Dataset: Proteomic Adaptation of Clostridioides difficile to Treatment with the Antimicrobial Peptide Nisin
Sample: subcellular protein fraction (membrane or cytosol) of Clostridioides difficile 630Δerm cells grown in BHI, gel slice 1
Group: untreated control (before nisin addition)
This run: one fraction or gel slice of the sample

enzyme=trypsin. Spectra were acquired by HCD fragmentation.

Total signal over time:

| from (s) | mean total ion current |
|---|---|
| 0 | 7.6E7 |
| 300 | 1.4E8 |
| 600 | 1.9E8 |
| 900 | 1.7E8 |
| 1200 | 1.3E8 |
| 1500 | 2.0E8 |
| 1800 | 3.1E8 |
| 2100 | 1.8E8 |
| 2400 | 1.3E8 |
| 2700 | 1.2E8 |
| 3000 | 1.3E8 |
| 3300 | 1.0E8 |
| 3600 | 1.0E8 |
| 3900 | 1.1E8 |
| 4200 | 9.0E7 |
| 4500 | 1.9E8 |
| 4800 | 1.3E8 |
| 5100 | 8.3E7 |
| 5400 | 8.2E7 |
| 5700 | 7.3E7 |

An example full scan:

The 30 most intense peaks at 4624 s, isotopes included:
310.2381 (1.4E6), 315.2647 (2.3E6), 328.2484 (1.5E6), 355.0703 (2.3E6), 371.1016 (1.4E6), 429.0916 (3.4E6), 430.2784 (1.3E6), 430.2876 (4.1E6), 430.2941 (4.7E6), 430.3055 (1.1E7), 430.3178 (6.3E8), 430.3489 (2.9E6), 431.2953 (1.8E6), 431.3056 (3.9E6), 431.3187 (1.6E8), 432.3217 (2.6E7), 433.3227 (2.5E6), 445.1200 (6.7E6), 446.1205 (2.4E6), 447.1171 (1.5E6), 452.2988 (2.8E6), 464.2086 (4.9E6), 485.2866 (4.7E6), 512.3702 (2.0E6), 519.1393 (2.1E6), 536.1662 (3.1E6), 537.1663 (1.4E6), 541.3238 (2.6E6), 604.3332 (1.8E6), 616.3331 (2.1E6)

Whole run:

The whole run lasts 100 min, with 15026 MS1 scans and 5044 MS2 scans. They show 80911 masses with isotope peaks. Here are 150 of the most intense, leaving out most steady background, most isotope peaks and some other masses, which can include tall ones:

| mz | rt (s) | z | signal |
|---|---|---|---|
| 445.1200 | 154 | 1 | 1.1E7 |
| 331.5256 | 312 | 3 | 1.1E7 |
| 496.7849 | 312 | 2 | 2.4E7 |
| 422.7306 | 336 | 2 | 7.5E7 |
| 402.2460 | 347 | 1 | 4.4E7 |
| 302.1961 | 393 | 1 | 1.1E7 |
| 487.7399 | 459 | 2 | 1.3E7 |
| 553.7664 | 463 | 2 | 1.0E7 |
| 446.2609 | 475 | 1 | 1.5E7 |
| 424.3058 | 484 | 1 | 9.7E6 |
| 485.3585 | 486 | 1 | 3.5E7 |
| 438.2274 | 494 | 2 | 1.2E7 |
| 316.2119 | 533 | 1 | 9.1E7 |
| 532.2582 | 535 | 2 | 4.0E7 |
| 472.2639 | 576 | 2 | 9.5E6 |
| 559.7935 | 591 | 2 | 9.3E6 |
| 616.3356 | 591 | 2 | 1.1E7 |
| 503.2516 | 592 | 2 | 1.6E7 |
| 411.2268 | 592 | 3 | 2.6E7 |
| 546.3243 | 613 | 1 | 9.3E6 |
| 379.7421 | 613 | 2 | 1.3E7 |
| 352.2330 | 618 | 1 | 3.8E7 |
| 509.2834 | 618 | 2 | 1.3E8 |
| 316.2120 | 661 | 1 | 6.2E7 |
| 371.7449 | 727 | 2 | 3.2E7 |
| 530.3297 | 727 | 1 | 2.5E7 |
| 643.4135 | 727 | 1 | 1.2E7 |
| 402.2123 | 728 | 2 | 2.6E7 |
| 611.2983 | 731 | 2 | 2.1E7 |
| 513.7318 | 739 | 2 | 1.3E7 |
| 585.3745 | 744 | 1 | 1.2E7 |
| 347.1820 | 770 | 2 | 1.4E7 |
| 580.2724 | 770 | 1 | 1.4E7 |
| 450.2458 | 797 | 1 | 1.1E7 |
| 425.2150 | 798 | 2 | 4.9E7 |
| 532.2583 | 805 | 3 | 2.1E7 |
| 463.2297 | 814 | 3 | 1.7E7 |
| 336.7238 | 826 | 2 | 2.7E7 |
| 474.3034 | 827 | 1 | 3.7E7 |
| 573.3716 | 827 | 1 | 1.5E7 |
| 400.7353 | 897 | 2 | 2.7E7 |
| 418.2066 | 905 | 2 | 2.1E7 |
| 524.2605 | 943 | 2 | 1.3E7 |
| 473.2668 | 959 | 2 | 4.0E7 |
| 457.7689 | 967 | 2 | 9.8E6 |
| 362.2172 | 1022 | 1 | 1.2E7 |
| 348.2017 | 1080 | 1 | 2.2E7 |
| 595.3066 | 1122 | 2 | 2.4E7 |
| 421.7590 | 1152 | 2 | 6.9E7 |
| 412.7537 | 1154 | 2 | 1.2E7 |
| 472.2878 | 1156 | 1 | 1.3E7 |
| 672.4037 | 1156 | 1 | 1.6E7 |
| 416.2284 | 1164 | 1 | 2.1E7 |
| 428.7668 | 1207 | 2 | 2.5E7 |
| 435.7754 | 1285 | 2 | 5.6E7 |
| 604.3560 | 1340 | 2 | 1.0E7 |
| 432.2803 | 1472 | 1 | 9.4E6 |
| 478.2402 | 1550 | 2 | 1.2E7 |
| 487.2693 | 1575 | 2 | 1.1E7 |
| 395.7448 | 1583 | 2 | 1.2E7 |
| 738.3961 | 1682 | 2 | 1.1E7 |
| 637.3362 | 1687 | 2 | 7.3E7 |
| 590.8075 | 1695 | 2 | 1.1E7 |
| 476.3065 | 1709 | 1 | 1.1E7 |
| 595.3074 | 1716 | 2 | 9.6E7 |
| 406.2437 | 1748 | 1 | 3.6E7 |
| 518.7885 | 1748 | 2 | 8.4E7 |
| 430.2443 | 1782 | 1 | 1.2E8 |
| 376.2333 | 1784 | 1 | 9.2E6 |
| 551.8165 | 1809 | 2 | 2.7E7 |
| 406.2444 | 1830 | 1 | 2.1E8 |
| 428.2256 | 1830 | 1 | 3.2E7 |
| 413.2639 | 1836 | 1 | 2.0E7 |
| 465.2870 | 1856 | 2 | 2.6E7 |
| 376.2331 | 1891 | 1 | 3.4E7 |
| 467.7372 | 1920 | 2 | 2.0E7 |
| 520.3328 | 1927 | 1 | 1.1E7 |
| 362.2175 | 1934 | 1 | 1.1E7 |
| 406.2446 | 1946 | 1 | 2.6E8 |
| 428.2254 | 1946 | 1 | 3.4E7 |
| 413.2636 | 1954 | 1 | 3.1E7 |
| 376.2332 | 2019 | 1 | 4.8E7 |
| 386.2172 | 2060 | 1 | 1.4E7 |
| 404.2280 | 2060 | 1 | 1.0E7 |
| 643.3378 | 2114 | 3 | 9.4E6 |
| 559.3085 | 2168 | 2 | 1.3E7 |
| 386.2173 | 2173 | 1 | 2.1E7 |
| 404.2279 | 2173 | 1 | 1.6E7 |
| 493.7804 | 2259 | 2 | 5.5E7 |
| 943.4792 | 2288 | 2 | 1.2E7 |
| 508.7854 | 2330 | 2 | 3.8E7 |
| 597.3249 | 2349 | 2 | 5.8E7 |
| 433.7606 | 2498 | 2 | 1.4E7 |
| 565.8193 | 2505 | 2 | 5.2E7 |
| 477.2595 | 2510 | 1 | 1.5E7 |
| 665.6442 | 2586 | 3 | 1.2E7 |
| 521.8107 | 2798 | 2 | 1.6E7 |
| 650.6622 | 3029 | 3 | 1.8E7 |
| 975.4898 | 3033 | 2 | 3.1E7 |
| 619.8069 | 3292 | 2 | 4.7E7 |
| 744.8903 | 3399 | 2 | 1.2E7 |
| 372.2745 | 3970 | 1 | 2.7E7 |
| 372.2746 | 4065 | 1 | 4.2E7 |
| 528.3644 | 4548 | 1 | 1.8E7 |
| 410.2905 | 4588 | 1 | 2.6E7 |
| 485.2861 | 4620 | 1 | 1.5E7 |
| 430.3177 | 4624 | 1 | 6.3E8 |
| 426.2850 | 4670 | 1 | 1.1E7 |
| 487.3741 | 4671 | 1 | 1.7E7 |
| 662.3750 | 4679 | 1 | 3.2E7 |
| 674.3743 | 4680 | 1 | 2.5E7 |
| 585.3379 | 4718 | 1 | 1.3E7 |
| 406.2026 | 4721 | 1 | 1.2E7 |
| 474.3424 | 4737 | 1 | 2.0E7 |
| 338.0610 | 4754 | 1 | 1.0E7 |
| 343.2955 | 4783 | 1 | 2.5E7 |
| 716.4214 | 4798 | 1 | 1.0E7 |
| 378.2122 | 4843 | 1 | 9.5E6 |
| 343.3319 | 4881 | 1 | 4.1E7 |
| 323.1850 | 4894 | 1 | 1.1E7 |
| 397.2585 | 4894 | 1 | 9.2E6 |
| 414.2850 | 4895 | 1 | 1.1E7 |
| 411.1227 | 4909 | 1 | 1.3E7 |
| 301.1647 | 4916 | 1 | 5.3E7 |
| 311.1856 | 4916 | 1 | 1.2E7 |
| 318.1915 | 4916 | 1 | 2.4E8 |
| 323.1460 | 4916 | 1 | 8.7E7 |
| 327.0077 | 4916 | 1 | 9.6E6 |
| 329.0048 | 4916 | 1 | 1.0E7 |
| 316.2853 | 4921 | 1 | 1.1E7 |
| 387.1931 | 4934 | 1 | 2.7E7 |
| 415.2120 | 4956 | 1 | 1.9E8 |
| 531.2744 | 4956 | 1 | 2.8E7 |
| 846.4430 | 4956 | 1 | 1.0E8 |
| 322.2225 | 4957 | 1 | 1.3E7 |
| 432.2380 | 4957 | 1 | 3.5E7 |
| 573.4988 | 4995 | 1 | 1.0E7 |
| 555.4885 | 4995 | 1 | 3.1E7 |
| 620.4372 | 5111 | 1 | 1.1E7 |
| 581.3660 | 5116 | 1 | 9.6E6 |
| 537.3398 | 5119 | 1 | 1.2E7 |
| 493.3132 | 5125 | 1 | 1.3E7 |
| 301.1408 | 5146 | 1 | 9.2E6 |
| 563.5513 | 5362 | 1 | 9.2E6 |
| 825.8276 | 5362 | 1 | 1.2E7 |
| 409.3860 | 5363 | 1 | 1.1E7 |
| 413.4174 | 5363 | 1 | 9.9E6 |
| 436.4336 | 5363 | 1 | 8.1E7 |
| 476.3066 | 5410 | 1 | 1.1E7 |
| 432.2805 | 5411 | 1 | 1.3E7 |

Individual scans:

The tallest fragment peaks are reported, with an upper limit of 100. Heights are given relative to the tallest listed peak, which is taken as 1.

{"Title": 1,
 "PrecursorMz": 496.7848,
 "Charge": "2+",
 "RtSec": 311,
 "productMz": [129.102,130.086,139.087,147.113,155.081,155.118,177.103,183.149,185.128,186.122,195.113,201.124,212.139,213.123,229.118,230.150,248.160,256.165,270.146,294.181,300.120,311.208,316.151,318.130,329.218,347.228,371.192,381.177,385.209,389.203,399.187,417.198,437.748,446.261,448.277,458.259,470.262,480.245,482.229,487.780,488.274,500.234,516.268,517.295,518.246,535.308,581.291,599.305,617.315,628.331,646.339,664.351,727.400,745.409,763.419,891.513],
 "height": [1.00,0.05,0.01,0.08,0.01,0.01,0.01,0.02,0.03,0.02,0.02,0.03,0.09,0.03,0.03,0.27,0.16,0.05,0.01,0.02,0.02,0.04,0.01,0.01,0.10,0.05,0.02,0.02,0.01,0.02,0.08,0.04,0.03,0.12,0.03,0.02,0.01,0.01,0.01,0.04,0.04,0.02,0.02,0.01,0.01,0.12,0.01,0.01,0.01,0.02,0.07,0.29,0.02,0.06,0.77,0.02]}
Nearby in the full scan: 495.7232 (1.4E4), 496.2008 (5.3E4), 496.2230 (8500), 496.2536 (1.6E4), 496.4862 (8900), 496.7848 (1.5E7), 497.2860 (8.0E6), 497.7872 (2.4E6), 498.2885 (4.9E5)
First choice: TKVESTVTK (99%)
From: PTS system, glucose-specific IIBC component (ptsG-BC, Q183A0)
Fragment annotation: 129.102 (y1-H2O), 130.086 (y1-NH3), 147.113 (y1), 201.124 (internal TV), 212.139 (b2-H2O), 213.123 (b2-NH3), 229.118 (internal VE), 230.150 (b2), 248.160 (y2), 300.120 (internal EST-H2O), 311.208 (b3-H2O), 316.151 (internal VES), 318.130 (internal EST), 329.218 (b3), 347.228 (y3), 389.203 (internal STVT), 417.198 (internal VEST), 437.748 (y8-NH3++), 446.261 (y8++), 448.277 (y4), 458.259 (b4), 487.780 (precursor-H2O++), 488.274 (precursor-NH3++), 517.295 (y5-H2O), 535.308 (y5), 628.331 (b6-H2O), 646.339 (b6), 664.351 (y6), 727.400 (b7-H2O), 745.409 (b7), 763.419 (y7), 891.513 (y8)

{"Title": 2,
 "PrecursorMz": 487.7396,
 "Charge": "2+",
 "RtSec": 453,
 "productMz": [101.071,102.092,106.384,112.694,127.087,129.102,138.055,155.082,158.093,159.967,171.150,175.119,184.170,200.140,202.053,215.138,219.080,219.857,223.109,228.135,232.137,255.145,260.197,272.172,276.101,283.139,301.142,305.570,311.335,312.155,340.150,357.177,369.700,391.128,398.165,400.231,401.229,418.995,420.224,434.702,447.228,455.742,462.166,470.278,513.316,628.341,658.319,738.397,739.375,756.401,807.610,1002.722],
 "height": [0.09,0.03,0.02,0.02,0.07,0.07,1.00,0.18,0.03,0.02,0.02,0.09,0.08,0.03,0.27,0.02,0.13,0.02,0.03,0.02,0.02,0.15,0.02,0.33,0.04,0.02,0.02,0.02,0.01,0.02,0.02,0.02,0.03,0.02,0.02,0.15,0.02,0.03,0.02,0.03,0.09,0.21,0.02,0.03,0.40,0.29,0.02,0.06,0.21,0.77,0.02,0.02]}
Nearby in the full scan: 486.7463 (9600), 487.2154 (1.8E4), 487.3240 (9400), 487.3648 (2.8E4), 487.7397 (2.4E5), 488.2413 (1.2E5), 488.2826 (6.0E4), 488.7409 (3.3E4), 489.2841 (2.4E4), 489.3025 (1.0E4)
First choice: AM[Oxidation]QDIQPR (99%)
From: Sporulation membrane protein SpoIIIJ (oxaA1, Q181T0)
Fragment annotation: 101.071 (Q immonium), 155.082 (b2-CH4SO), 158.093 (y1-NH3), 175.119 (y1), 219.080 (b2), 255.145 (y2-NH3), 272.172 (y2), 276.101 (internal M[Oxidation]Q), 283.139 (b3-CH4SO), 357.177 (internal QDI), 369.700 (y6-H2O++), 391.128 (internal M[Oxidation]QD), 398.165 (b4-CH4SO), 400.231 (y3), 455.742 (precursor-CH4SO++), 462.166 (b4), 513.316 (y4), 628.341 (y5), 738.397 (y6-H2O), 739.375 (y6-NH3), 756.401 (y6)

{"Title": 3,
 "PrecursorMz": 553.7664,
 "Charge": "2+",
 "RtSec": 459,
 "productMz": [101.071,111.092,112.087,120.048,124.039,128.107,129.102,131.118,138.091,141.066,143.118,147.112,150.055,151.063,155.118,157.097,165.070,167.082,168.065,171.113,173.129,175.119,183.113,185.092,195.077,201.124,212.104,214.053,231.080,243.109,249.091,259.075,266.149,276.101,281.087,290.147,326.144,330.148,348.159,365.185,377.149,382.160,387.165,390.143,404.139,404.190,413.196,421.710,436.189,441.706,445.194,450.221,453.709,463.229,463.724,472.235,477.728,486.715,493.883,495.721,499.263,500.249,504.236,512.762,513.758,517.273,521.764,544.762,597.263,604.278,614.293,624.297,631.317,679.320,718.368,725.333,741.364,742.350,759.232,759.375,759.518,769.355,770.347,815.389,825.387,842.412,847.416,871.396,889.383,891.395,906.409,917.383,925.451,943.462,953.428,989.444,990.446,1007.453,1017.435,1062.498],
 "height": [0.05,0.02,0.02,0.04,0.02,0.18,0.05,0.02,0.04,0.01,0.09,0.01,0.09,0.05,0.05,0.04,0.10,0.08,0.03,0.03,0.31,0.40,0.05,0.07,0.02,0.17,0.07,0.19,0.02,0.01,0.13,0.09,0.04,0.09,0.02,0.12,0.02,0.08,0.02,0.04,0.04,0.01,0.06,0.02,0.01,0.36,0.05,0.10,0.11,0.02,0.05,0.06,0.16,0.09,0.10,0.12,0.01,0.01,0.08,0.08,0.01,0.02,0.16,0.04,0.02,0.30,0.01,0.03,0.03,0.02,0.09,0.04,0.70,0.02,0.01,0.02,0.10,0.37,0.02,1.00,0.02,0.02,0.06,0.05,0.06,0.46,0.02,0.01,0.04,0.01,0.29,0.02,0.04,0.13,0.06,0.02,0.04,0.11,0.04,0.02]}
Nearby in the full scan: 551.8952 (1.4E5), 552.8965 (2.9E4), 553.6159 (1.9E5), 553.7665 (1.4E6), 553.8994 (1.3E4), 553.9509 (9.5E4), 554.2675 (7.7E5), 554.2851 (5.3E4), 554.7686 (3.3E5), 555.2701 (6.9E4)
First choice: VTM[Oxidation]QNLNDR (99%)
From: Keratin, type I cytoskeletal 10 (KRT10, P13645, Homo sapiens) (or a close relative), a common contaminant
Fragment annotation: 101.071 (Q immonium), 112.087 (R-NH3 immonium), 173.129 (a2), 175.119 (y1), 183.113 (b2-H2O), 201.124 (b2), 231.080 (internal TM[Oxidation]-H2O), 243.109 (internal QN), 249.091 (internal TM[Oxidation]), 276.101 (internal M[Oxidation]Q), 290.147 (y2), 330.148 (b3-H2O), 348.159 (b3), 377.149 (internal TM[Oxidation]Q), 387.165 (y3-NH3), 390.143 (internal M[Oxidation]QN), 404.190 (y3), 421.710 (y7-CH4SO++), 445.194 (y7-NH3++), 453.709 (y7++), 472.235 (y8-CH4SO++), 495.721 (y8-NH3++), 499.263 (y4-H2O), 500.249 (y4-NH3), 504.236 (y8++), 517.273 (y4), 544.762 (precursor-H2O++), 614.293 (y5-NH3), 631.317 (y5), 741.364 (y6-H2O), 742.350 (y6-NH3), 759.375 (y6), 842.412 (y7-CH4SO), 889.383 (y7-NH3), 906.409 (y7), 943.462 (y8-CH4SO), 989.444 (y8-H2O), 1007.453 (y8)

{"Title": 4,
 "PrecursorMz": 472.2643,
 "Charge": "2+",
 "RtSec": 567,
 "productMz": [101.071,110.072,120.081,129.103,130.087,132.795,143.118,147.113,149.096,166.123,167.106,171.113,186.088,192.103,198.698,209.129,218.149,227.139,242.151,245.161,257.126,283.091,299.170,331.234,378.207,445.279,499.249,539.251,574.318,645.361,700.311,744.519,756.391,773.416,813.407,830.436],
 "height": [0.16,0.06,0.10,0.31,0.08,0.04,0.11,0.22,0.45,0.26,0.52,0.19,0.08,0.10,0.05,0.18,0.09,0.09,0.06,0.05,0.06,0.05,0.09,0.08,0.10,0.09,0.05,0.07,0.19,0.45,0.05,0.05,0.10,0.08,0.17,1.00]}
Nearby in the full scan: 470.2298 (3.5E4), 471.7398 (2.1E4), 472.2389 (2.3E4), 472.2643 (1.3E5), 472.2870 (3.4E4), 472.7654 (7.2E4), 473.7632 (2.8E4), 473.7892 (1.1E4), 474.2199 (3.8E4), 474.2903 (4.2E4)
First choice: IGQAENLAK (99%)
From: Ribonuclease Y (rny, Q18BJ3)
Fragment annotation: 101.071 (Q immonium), 129.103 (y1-H2O), 130.087 (y1-NH3), 143.118 (a2), 147.113 (y1), 171.113 (b2), 186.088 (internal GQ), 218.149 (y2), 257.126 (internal GQA), 299.170 (b3), 331.234 (y3), 378.207 (y7-H2O++), 445.279 (y4), 499.249 (b5), 574.318 (y5), 645.361 (y6), 756.391 (y7-NH3), 773.416 (y7), 813.407 (y8-NH3), 830.436 (y8)

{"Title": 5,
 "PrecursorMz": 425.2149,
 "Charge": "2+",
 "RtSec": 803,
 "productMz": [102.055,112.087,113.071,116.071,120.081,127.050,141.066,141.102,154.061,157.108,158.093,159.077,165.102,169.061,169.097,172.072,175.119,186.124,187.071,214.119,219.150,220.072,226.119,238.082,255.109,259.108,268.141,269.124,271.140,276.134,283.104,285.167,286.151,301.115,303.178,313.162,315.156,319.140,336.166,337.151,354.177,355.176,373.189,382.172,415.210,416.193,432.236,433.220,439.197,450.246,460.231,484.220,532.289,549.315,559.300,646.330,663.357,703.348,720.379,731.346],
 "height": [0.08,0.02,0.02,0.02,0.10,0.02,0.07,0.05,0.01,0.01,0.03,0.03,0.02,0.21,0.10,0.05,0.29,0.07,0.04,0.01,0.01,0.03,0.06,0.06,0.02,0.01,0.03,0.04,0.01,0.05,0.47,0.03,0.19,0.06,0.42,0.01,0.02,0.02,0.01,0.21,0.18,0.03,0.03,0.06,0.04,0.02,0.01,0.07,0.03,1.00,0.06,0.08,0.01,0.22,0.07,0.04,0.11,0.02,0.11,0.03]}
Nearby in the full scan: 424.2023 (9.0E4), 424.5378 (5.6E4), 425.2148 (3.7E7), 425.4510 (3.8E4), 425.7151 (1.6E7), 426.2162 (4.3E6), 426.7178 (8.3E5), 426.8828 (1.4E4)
First choice: EGNVFQR (99%)
From: Membrane protein (CD630_17680, Q186X8)
Fragment annotation: 102.055 (a1), 112.087 (R-NH3 immonium), 120.081 (F immonium), 157.108 (y1-H2O), 158.093 (y1-NH3), 159.077 (a2), 169.061 (b2-H2O), 172.072 (internal GN), 175.119 (y1), 186.124 (internal NV-CO), 187.071 (b2), 214.119 (internal NV), 271.140 (internal GNV), 276.134 (internal FQ), 283.104 (b3-H2O), 285.167 (y2-H2O), 286.151 (y2-NH3), 301.115 (b3), 303.178 (y2), 382.172 (b4-H2O), 432.236 (y3-H2O), 433.220 (y3-NH3), 450.246 (y3), 532.289 (y4-NH3), 549.315 (y4), 646.330 (y5-NH3), 663.357 (y5), 703.348 (y6-NH3), 720.379 (y6)

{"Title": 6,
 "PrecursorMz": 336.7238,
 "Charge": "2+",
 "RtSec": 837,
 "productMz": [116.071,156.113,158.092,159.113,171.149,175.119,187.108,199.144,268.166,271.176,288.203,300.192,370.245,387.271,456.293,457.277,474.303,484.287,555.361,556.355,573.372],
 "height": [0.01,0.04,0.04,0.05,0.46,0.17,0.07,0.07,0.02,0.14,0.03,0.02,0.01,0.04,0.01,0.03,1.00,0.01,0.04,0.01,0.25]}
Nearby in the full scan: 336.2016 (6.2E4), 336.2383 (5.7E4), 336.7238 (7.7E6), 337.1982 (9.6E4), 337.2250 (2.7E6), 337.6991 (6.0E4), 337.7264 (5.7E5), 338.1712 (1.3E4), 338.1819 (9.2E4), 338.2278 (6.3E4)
First choice: VVGAKAK (85%)
From: Nucleoside hydrolase, IUNH family (iunH, Q186N9)
Fragment annotation: 171.149 (a2), 199.144 (b2), 271.176 (internal AKA), 457.277 (y5-NH3), 474.303 (y5), 556.355 (y6-NH3), 573.372 (y6)

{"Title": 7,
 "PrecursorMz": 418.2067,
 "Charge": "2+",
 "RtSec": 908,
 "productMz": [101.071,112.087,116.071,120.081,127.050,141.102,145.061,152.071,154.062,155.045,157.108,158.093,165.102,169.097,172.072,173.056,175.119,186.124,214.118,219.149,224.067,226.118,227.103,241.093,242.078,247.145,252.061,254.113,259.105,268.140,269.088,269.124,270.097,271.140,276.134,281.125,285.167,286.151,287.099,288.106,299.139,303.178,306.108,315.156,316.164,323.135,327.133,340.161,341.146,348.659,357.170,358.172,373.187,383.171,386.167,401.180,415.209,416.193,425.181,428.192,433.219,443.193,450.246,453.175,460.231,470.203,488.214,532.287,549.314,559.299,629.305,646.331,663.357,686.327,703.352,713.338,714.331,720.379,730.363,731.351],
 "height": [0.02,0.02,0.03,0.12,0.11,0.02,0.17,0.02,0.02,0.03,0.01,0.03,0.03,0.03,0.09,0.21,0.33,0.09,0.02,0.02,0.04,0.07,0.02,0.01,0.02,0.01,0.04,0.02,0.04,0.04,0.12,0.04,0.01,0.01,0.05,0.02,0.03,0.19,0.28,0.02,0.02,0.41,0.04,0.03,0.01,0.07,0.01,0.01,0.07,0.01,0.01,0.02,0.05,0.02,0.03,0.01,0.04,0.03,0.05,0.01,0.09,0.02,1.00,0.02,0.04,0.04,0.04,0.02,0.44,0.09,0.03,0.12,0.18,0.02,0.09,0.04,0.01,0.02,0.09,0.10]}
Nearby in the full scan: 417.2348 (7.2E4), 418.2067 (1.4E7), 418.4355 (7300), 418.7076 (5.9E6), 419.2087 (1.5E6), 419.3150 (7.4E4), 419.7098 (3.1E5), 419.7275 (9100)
First choice: DGNVFQR (99%)
From: Transporter gate domain protein (CD630_05190, Q188W4)
Fragment annotation: 101.071 (Q immonium), 112.087 (R-NH3 immonium), 120.081 (F immonium), 145.061 (a2), 155.045 (b2-H2O), 157.108 (y1-H2O), 158.093 (y1-NH3), 172.072 (internal GN), 173.056 (b2), 175.119 (y1), 186.124 (internal NV-CO), 214.118 (internal NV), 219.149 (internal VF-CO), 247.145 (internal VF), 259.105 (a3), 269.088 (b3-H2O), 271.140 (internal GNV), 276.134 (internal FQ), 285.167 (y2-H2O), 286.151 (y2-NH3), 287.099 (b3), 303.178 (y2), 358.172 (a4), 386.167 (b4), 433.219 (y3-NH3), 450.246 (y3), 532.287 (y4-NH3), 549.314 (y4), 646.331 (y5-NH3), 663.357 (y5), 703.352 (y6-NH3), 720.379 (y6)

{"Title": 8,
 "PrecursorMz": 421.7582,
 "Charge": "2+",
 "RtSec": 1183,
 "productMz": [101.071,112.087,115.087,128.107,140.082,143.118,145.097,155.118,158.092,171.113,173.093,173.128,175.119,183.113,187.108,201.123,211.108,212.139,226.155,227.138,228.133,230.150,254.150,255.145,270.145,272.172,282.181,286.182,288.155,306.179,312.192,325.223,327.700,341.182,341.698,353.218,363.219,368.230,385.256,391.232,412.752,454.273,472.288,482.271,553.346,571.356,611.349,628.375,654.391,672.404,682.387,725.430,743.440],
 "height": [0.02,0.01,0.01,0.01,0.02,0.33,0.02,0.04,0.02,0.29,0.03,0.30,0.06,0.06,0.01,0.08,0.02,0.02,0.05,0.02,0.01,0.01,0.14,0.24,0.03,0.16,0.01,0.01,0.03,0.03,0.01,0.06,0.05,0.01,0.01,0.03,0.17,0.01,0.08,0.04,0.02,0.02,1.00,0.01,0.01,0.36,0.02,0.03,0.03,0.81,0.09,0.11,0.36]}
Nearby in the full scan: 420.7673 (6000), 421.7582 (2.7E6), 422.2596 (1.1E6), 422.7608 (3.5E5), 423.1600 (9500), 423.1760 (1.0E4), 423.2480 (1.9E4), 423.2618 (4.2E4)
First choice: VATVSLPR (99%)
From: Trypsin (P00761, Sus scrofa), a common contaminant
Fragment annotation: 112.087 (R-NH3 immonium), 143.118 (a2), 145.097 (internal AT-CO), 158.092 (y1-NH3), 171.113 (b2), 173.093 (internal AT), 173.128 (internal TV-CO), 175.119 (y1), 183.113 (internal TV-H2O), 187.108 (internal VS), 201.123 (internal TV), 228.133 (y4-NH3++), 254.150 (b3-H2O), 255.145 (y2-NH3), 270.145 (internal TVS-H2O), 272.172 (y2), 286.182 (y5++), 288.155 (internal TVS), 327.700 (y6-H2O++), 353.218 (b4-H2O), 363.219 (y7-H2O++), 368.230 (y3-NH3), 385.256 (y3), 412.752 (precursor-H2O++), 454.273 (y4-H2O), 472.288 (y4), 553.346 (y5-H2O), 654.391 (y6-H2O), 672.404 (y6), 725.430 (y7-H2O), 743.440 (y7)

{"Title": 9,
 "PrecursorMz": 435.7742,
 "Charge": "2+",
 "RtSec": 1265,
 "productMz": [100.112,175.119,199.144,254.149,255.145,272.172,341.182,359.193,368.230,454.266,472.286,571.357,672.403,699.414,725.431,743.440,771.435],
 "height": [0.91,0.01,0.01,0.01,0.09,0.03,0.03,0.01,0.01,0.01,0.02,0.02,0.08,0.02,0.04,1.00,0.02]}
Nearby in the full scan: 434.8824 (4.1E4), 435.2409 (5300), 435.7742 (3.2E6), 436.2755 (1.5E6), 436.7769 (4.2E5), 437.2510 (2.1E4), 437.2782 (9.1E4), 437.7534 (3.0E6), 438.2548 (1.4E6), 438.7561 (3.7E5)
First choice: LVSVSLPR (90%)
From: Large ribosomal subunit protein uL5 (rplE, Q18CH2)
Fragment annotation: 175.119 (y1), 255.145 (y2-NH3), 272.172 (y2), 368.230 (y3-NH3), 472.286 (y4), 571.357 (y5)

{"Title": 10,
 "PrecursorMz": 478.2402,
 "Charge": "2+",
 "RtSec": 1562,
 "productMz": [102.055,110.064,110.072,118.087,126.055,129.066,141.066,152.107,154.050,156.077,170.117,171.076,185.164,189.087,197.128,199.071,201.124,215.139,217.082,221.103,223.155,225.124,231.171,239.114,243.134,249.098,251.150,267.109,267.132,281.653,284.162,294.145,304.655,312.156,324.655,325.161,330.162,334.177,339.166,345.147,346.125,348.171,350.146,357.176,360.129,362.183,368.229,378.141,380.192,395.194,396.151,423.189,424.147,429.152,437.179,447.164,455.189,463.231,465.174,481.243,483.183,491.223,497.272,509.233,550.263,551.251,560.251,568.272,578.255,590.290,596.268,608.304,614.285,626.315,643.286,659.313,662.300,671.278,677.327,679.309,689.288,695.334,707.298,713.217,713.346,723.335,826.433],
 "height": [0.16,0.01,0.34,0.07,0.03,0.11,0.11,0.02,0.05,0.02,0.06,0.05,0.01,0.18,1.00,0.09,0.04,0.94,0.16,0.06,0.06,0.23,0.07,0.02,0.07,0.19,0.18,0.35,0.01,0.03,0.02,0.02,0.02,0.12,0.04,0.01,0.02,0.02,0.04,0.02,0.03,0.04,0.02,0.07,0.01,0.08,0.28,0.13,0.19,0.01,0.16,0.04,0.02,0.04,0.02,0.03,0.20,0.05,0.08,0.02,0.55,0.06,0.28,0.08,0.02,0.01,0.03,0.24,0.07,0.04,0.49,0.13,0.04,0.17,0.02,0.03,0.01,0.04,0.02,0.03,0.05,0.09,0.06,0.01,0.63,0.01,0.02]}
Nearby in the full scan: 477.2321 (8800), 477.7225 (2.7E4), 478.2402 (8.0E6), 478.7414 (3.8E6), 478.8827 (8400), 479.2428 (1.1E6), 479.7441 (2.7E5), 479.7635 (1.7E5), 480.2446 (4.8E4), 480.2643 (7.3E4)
First choice: ELSEEHLV (99%)
From: Sodium:alanine symporter (CD630_16960, Q186Q3)
Fragment annotation: 102.055 (a1), 110.072 (H immonium), 118.087 (y1), 215.139 (a2), 225.124 (b2-H2O), 231.171 (y2), 243.134 (b2), 304.655 (y5-H2O++), 312.156 (b3-H2O), 330.162 (b3), 346.125 (internal SEE), 348.171 (y6-H2O++), 357.176 (y6++), 362.183 (internal EHL-H2O), 368.229 (y3), 378.141 (internal EEH-H2O), 380.192 (internal EHL), 396.151 (internal EEH), 483.183 (internal SEEH), 497.272 (y4), 509.233 (internal EEHL), 608.304 (y5-H2O), 626.315 (y5), 695.334 (y6-H2O), 707.298 (b6-H2O), 713.346 (y6), 826.433 (y7)

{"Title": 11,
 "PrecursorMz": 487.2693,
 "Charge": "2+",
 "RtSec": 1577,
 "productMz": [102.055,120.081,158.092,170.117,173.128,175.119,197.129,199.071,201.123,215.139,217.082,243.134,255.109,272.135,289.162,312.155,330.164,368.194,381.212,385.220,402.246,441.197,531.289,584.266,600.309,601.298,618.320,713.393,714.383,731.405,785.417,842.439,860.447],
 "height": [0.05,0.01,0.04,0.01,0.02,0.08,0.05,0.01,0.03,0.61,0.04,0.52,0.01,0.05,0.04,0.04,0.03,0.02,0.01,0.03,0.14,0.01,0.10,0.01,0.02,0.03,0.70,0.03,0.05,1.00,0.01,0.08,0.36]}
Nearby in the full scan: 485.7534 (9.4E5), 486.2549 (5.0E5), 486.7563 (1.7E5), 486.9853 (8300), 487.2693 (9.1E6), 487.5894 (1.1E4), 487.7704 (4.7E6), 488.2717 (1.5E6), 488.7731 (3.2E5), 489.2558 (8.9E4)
First choice: IEISELNR (99%)
From: Keratin, type II cytoskeletal 1 (KRT1, P04264, Homo sapiens) (or a close relative), a common contaminant
Fragment annotation: 102.055 (E immonium), 158.092 (y1-NH3), 173.128 (internal IS-CO), 175.119 (y1), 199.071 (internal SE-H2O), 201.123 (internal IS), 215.139 (a2), 217.082 (internal SE), 243.134 (b2), 272.135 (y2-NH3), 289.162 (y2), 312.155 (internal EIS-H2O), 330.164 (internal EIS), 385.220 (y3-NH3), 402.246 (y3), 531.289 (y4), 600.309 (y5-H2O), 601.298 (y5-NH3), 618.320 (y5), 713.393 (y6-H2O), 714.383 (y6-NH3), 731.405 (y6), 842.439 (y7-H2O), 860.447 (y7)

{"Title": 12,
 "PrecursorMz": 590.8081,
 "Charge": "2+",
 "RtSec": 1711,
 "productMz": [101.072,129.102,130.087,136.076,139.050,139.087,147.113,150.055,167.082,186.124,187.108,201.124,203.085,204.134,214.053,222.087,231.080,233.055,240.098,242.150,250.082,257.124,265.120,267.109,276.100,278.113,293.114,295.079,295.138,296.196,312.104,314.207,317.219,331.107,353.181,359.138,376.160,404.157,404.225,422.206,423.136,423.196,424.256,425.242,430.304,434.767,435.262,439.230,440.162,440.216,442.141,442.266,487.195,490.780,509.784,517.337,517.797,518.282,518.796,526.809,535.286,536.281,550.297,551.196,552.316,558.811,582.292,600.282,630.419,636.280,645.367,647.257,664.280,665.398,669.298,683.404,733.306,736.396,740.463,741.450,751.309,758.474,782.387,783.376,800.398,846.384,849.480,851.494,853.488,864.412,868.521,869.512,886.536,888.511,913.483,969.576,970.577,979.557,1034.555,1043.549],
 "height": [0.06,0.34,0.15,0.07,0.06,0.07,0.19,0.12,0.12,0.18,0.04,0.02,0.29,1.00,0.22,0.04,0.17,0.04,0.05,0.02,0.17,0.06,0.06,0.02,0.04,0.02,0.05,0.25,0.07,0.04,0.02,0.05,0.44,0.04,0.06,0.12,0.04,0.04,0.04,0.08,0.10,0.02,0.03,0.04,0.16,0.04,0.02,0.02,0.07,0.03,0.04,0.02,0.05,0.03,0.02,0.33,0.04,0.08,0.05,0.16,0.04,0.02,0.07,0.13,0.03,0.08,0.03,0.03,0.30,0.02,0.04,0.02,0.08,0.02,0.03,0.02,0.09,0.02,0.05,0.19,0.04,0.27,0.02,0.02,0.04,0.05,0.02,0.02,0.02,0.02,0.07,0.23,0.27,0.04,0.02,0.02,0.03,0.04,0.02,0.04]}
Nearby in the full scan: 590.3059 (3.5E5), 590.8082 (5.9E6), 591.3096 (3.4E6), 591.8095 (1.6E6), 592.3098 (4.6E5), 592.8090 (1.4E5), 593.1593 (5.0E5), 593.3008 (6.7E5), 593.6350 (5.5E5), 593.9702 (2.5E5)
First choice: M[Oxidation]M[Oxidation]QQLSLLGK (99%)
From: PTS system, glucose-like IIBC component (CD630_30890, Q184S5)
Fragment annotation: 101.072 (Q immonium), 129.102 (y1-H2O), 130.087 (y1-NH3), 147.113 (y1), 186.124 (y2-H2O), 187.108 (y2-NH3), 201.124 (internal LS), 204.134 (y2), 231.080 (b2-CH4SO), 242.150 (internal QL), 257.124 (internal QQ), 276.100 (internal M[Oxidation]Q), 295.079 (b2), 296.196 (internal LSL-H2O), 314.207 (internal LSL), 317.219 (y3), 359.138 (b3-CH4SO), 404.157 (internal M[Oxidation]QQ), 423.136 (b3), 430.304 (y4), 434.767 (y8-H2O++), 435.262 (y8-NH3++), 442.266 (internal QLSL), 487.195 (b4-CH4SO), 517.337 (y5), 551.196 (b4), 558.811 (precursor-CH4SO++), 582.292 (precursor-NH3++), 600.282 (b5-CH4SO), 630.419 (y6), 636.280 (a5), 647.257 (b5-NH3), 664.280 (b5), 733.306 (b6-H2O), 740.463 (y7-H2O), 741.450 (y7-NH3), 751.309 (b6), 758.474 (y7), 800.398 (b7-CH4SO), 846.384 (b7-H2O), 868.521 (y8-H2O), 869.512 (y8-NH3), 886.536 (y8), 913.483 (b8-CH4SO), 969.576 (y9-CH4SO)

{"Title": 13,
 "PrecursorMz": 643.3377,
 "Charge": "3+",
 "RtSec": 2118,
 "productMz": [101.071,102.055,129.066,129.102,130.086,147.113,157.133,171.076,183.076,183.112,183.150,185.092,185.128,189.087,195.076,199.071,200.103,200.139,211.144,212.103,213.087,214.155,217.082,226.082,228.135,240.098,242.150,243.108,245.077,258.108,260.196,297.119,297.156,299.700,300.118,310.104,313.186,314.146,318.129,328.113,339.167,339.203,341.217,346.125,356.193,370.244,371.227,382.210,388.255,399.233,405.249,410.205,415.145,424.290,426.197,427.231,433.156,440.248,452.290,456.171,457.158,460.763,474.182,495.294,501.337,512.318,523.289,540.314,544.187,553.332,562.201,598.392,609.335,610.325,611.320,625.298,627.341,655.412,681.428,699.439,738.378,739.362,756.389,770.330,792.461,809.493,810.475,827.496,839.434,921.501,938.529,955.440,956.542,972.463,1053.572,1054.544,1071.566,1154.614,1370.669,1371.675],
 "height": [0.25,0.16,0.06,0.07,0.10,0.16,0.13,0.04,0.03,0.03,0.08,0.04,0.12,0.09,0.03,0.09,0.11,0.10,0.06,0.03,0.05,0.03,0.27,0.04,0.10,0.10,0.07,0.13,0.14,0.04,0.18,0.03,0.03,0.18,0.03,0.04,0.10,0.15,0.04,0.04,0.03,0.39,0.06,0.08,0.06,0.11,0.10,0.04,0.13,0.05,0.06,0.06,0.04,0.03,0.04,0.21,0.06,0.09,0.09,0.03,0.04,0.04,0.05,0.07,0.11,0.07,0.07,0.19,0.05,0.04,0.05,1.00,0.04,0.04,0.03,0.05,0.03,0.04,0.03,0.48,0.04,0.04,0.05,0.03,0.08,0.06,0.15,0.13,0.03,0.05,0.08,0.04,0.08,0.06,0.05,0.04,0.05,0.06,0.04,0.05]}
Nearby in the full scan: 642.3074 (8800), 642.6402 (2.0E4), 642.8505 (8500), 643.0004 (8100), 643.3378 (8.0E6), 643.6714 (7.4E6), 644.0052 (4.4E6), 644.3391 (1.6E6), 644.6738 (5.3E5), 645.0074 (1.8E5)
First choice: IAQNLSETDEQTPLQIK (99%)
From: P-type Ca(2+) transporter (CD630_16370, Q186J2)
Fragment annotation: 101.071 (Q immonium), 102.055 (E immonium), 129.102 (y1-H2O), 130.086 (y1-NH3), 147.113 (y1), 157.133 (a2), 183.150 (internal PL-CO), 185.128 (b2), 189.087 (internal SE-CO), 199.071 (internal SE-H2O), 200.103 (internal AQ), 200.139 (internal NL-CO), 211.144 (internal PL), 214.155 (internal LQ-CO), 217.082 (internal SE), 228.135 (internal NL), 240.098 (internal EQ-H2O), 242.150 (internal LQ), 243.108 (internal QN), 245.077 (internal DE), 258.108 (internal EQ), 260.196 (y2), 299.700 (y5++), 300.118 (internal SET-H2O), 313.186 (b3), 314.146 (internal AQN), 318.129 (internal SET), 328.113 (internal ETD-H2O), 339.203 (internal PLQ), 341.217 (y6-H2O++), 346.125 (internal ETD), 356.193 (internal QNL), 370.244 (y3-H2O), 371.227 (y3-NH3), 388.255 (y3), 399.233 (a4), 405.249 (y7-H2O++), 410.205 (b4-NH3), 427.231 (b4), 433.156 (internal SETD), 440.248 (internal QTPL), 452.290 (internal PLQI), 474.182 (internal TDEQ), 501.337 (y4), 512.318 (a5), 523.289 (b5-NH3), 540.314 (b5), 598.392 (y5), 609.335 (b6-H2O), 610.325 (b6-NH3), 627.341 (b6), 681.428 (y6-H2O), 699.439 (y6), 738.378 (b7-H2O), 739.362 (b7-NH3), 756.389 (b7), 809.493 (y7-H2O), 810.475 (y7-NH3), 827.496 (y7), 938.529 (y8-H2O), 955.440 (b9-NH3), 956.542 (y8), 972.463 (b9), 1054.544 (y9-NH3), 1071.566 (y9), 1154.614 (y10-H2O), 1370.669 (y12-H2O), 1371.675 (y12-H2O M+1)

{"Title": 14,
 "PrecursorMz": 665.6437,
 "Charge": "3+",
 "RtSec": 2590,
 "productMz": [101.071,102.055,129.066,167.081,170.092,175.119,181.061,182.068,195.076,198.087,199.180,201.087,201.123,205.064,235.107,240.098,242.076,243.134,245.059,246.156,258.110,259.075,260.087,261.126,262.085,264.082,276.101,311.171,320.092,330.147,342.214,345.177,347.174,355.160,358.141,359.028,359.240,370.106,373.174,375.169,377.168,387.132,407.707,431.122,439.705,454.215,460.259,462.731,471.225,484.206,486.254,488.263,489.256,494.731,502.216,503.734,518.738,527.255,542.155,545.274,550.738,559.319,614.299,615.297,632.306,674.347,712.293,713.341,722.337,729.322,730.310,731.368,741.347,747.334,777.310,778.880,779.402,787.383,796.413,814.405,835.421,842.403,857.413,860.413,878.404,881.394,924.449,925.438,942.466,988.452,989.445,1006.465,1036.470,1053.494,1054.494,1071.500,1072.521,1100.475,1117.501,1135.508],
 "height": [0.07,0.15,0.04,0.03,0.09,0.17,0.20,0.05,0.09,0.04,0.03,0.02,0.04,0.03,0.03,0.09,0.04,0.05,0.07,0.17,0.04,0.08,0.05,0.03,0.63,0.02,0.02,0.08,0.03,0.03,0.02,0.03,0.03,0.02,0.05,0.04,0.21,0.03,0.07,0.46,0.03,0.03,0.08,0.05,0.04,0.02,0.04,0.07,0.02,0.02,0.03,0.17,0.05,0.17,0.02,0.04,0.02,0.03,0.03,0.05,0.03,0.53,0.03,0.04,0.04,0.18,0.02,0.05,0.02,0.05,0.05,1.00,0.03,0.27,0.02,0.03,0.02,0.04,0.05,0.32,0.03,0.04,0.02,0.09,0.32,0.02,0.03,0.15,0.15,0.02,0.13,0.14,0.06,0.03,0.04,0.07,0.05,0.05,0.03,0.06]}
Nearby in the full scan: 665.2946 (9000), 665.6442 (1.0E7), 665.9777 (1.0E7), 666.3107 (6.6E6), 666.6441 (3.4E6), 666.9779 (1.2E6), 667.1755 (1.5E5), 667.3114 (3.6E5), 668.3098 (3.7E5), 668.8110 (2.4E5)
First choice: NM[Oxidation]LLGSDLEQM[Oxidation]GDAELAR (99%)
From: Magnesium-transporting ATPase, P-type 1 (mgtA, Q180M0)
Fragment annotation: 101.071 (Q immonium), 102.055 (E immonium), 175.119 (y1), 198.087 (b2-CH4SO), 201.087 (internal AE), 205.064 (internal M[Oxidation]G), 240.098 (internal EQ-H2O), 242.076 (internal GSD-H2O), 243.134 (internal LE), 245.059 (b2-NH3), 246.156 (y2), 258.110 (internal EQ), 260.087 (internal GSD), 261.126 (internal M[Oxidation]L), 262.085 (b2), 276.101 (internal QM[Oxidation]), 311.171 (b3-CH4SO), 320.092 (internal M[Oxidation]GD), 342.214 (y3-NH3), 347.174 (a3), 358.141 (b3-NH3), 359.240 (y3), 373.174 (internal LGSD), 375.169 (b3), 407.707 (y8-CH4SO++), 439.705 (y8++), 471.225 (b4-NH3), 494.731 (y9-H2O++), 503.734 (y9++), 545.274 (b5), 559.319 (y5), 614.299 (b6-H2O), 632.306 (b6), 674.347 (y6), 729.322 (b7-H2O), 730.310 (b7-NH3), 731.368 (y7), 747.334 (b7), 814.405 (y8-CH4SO), 842.403 (b8-H2O), 860.413 (b8), 878.404 (y8), 942.466 (y9-CH4SO), 988.452 (y9-H2O), 1006.465 (y9), 1071.500 (y10-CH4SO), 1135.508 (y10)

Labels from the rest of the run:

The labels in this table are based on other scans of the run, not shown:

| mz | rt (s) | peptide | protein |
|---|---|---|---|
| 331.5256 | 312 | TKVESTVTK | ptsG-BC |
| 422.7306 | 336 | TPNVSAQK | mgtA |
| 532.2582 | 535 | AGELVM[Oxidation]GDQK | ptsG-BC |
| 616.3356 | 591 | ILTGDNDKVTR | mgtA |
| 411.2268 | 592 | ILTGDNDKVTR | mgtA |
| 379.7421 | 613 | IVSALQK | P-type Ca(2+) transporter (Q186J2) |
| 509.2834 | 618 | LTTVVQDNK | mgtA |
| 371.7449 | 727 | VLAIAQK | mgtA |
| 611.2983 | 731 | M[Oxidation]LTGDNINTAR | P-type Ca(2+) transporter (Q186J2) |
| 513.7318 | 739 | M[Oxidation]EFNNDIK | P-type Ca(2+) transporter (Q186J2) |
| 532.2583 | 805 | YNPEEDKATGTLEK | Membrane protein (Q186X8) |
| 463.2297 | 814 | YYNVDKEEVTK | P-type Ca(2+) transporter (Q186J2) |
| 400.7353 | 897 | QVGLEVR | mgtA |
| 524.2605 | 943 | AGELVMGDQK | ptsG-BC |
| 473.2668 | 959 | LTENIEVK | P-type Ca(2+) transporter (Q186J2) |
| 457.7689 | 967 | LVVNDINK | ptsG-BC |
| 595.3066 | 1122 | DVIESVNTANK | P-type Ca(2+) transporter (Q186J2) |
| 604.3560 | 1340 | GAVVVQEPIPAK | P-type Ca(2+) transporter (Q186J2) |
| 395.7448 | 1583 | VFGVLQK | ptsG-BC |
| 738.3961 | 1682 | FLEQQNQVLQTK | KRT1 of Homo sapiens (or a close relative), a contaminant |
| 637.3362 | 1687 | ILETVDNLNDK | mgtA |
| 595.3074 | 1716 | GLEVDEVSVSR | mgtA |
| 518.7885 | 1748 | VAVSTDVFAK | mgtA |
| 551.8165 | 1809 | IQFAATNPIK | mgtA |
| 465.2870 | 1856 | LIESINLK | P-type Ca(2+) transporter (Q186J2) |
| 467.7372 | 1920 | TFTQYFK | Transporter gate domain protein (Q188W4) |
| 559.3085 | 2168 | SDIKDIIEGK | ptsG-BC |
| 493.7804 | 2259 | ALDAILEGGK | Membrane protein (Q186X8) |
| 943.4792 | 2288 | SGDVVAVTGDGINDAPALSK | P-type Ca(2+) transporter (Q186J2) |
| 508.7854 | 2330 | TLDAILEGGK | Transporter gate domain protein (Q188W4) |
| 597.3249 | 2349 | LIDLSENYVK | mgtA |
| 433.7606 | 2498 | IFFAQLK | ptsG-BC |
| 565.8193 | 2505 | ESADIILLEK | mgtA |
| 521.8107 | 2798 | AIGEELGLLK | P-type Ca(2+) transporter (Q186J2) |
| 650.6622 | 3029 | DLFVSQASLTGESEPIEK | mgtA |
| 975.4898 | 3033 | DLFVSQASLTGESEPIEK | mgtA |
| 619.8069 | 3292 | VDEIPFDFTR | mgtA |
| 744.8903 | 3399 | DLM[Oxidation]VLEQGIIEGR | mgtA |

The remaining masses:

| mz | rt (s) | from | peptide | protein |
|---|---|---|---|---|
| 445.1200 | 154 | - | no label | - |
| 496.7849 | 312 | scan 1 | TKVESTVTK | ptsG-BC |
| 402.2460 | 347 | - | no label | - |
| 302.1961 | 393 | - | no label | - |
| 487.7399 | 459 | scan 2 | AM[Oxidation]QDIQPR | oxaA1 |
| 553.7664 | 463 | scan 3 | VTM[Oxidation]QNLNDR | KRT10 of Homo sapiens (or a close relative), a contaminant |
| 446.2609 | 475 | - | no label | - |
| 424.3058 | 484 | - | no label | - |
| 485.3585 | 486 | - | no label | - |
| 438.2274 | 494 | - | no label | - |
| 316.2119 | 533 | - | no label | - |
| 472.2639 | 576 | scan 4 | IGQAENLAK | rny |
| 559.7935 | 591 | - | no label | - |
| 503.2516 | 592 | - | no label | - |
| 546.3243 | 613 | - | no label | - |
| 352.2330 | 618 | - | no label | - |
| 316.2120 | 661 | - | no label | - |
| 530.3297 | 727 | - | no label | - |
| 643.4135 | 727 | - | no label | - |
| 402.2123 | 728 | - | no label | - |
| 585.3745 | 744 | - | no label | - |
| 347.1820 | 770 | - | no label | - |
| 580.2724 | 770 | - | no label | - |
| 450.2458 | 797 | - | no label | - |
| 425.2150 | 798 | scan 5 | EGNVFQR | Membrane protein (Q186X8) |
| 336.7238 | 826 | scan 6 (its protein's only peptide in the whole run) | VVGAKAK | iunH (rests on one peptide) |
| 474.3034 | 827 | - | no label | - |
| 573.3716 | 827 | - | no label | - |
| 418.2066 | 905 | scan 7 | DGNVFQR | Transporter gate domain protein (Q188W4) |
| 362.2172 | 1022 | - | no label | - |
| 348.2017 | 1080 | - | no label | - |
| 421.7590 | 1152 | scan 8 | VATVSLPR | Trypsin (P00761) of Sus scrofa, a contaminant |
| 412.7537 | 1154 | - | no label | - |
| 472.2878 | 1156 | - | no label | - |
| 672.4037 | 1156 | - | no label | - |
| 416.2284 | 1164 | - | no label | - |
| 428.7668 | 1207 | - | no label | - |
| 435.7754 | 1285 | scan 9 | LVSVSLPR | rplE |
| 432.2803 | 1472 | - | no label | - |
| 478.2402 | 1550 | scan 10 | ELSEEHLV | Sodium:alanine symporter (Q186Q3) |
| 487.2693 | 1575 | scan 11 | IEISELNR | KRT1 of Homo sapiens (or a close relative), a contaminant |
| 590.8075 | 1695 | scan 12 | M[Oxidation]M[Oxidation]QQLSLLGK | PTS system, glucose-like IIBC component (Q184S5) |
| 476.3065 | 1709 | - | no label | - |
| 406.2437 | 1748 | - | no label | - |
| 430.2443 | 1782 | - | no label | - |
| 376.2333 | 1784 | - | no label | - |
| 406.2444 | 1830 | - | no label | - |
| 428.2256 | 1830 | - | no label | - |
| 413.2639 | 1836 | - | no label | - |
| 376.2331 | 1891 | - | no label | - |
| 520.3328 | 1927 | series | probably an ethoxylated polymer, in a series with steps of C2H4O | - |
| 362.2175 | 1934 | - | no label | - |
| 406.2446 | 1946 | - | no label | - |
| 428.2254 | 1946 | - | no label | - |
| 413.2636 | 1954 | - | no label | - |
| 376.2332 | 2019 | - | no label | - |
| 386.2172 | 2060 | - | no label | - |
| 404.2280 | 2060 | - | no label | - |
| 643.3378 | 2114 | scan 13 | IAQNLSETDEQTPLQIK | P-type Ca(2+) transporter (Q186J2) |
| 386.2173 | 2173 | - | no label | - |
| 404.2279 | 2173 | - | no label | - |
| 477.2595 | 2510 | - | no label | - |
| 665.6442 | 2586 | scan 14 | NM[Oxidation]LLGSDLEQM[Oxidation]GDAELAR | mgtA |
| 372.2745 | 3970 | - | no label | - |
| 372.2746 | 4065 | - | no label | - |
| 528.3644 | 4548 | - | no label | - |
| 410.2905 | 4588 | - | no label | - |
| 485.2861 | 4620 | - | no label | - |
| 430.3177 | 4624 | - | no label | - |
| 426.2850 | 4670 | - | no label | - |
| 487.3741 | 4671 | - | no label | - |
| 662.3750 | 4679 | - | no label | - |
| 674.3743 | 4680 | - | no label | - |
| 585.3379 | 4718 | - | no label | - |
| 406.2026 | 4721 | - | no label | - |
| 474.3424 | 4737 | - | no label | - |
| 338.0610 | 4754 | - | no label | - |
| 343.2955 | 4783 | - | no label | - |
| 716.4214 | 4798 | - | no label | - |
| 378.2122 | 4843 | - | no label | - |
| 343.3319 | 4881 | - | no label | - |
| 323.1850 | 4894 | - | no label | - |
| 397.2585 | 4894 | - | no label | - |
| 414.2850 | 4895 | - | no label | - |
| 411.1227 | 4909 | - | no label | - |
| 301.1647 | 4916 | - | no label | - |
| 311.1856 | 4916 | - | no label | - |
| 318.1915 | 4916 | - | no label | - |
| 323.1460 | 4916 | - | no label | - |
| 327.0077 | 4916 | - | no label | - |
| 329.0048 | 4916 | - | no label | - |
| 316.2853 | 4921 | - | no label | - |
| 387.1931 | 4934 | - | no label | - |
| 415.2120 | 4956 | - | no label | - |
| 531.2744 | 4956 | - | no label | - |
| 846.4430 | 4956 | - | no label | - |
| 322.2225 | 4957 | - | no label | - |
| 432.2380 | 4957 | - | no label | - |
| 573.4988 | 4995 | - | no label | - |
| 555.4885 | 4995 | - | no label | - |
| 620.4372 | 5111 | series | probably an ethoxylated polymer, in a series with steps of C2H4O | - |
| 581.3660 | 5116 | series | probably an ethoxylated polymer, in a series with steps of C2H4O | - |
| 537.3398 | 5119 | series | probably an ethoxylated polymer, in a series with steps of C2H4O | - |
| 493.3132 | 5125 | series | probably an ethoxylated polymer, in a series with steps of C2H4O | - |
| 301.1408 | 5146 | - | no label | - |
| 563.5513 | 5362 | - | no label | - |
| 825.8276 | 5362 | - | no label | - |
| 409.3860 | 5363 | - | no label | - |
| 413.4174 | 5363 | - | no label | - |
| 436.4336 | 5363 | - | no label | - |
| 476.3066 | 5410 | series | probably an ethoxylated polymer, in a series with steps of C2H4O | - |
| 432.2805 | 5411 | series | probably an ethoxylated polymer, in a series with steps of C2H4O | - |

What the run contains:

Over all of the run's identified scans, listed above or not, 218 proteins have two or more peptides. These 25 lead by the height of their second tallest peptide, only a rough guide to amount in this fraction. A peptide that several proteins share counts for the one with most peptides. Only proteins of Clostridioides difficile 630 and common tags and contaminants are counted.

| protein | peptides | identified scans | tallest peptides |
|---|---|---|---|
| Magnesium-transporting ATPase, P-type 1 (mgtA, Q180M0) | 50 | 283 | 1.3E8 9.6E7 8.4E7 |
| Membrane protein (CD630_17680, Q186X8) | 4 | 14 | 5.5E7 4.9E7 2.1E7 |
| P-type Ca(2+) transporter (CD630_16370, Q186J2) | 42 | 148 | 4.0E7 2.6E7 2.4E7 |
| PTS system, glucose-specific IIBC component (ptsG-BC, Q183A0) | 19 | 79 | 4.0E7 2.4E7 1.4E7 |
| Trypsin (P00761, Sus scrofa), a common contaminant | 5 | 14 | 6.9E7 2.2E7 2.4E6 |
| Transporter gate domain protein (CD630_05190, Q188W4) | 9 | 36 | 3.8E7 2.1E7 2.0E7 |
| Keratin, type II cytoskeletal 1 (KRT1, P04264, Homo sapiens), a common contaminant | 34 | 88 | 1.2E7 1.1E7 1.1E7 |
| Keratin, type I cytoskeletal 10 (KRT10, P13645, Homo sapiens), a common contaminant | 27 | 60 | 1.0E7 8.3E6 6.7E6 |
| PTS system, glucose-like IIBC component (CD630_30890, Q184S5) | 10 | 32 | 1.1E7 7.8E6 3.1E6 |
| ABC-type transport system, multidrug-family ATP-binding/permease (CD630_22110, Q186A1) | 32 | 69 | 8.2E6 7.3E6 3.6E6 |
| PTS system, beta-glucoside-specific IIABC component, bglF5 (bglF5, Q184X5) | 14 | 35 | 7.2E6 5.9E6 3.0E6 |
| ATP-dependent zinc metalloprotease FtsH (ftsH2, Q181G0) | 14 | 20 | 8.8E6 5.9E6 3.5E6 |
| Keratin, type II cytoskeletal 2 epidermal (KRT2, P35908, Homo sapiens), a common contaminant | 20 | 30 | 5.5E6 4.6E6 2.8E6 |
| Flagellar biosynthesis protein FlhA (flhA, Q18CZ8) | 18 | 52 | 5.4E6 4.4E6 4.2E6 |
| Keratin, type I cytoskeletal 9 (KRT9, P35527, Homo sapiens), a common contaminant | 16 | 33 | 6.2E6 4.2E6 3.7E6 |
| PTS system, glucose-like IIBC component (CD630_30300, Q184L8) | 7 | 14 | 4.9E6 4.0E6 3.0E6 |
| Membrane protein (CD630_14710, Q18BZ0) | 30 | 49 | 2.9E6 2.8E6 2.2E6 |
| Membrane protein (CD630_12840, Q18BE5) | 22 | 43 | 4.2E6 2.8E6 1.6E6 |
| Ribonuclease Y (rny, Q18BJ3) | 12 | 15 | 9.5E6 2.7E6 1.8E6 |
| Protein translocase subunit SecY (SecY, Q18CH6) | 6 | 13 | 5.5E6 2.7E6 2.1E6 |
| Xanthine/uracil/thiamine/ascorbate permease family protein (CD630_21070, Q188H4) | 7 | 11 | 4.3E6 2.7E6 2.7E6 |
| Elongation factor Tu (tuf1, Q18CE4) | 15 | 47 | 4.0E6 2.6E6 2.4E6 |
| ABC-type transport system, glycine betaine/carnitine/choline permease (opuCC, Q18A95) | 17 | 28 | 3.7E6 2.5E6 1.8E6 |
| ABC-type transport system, multidrug-family ATP-binding/permease (CD630_22100, Q185Z8) | 18 | 27 | 2.5E6 2.3E6 2.2E6 |
| Band 7 domain-containing protein (CD630_08810, Q18A72) | 13 | 23 | 2.5E6 2.1E6 1.3E6 |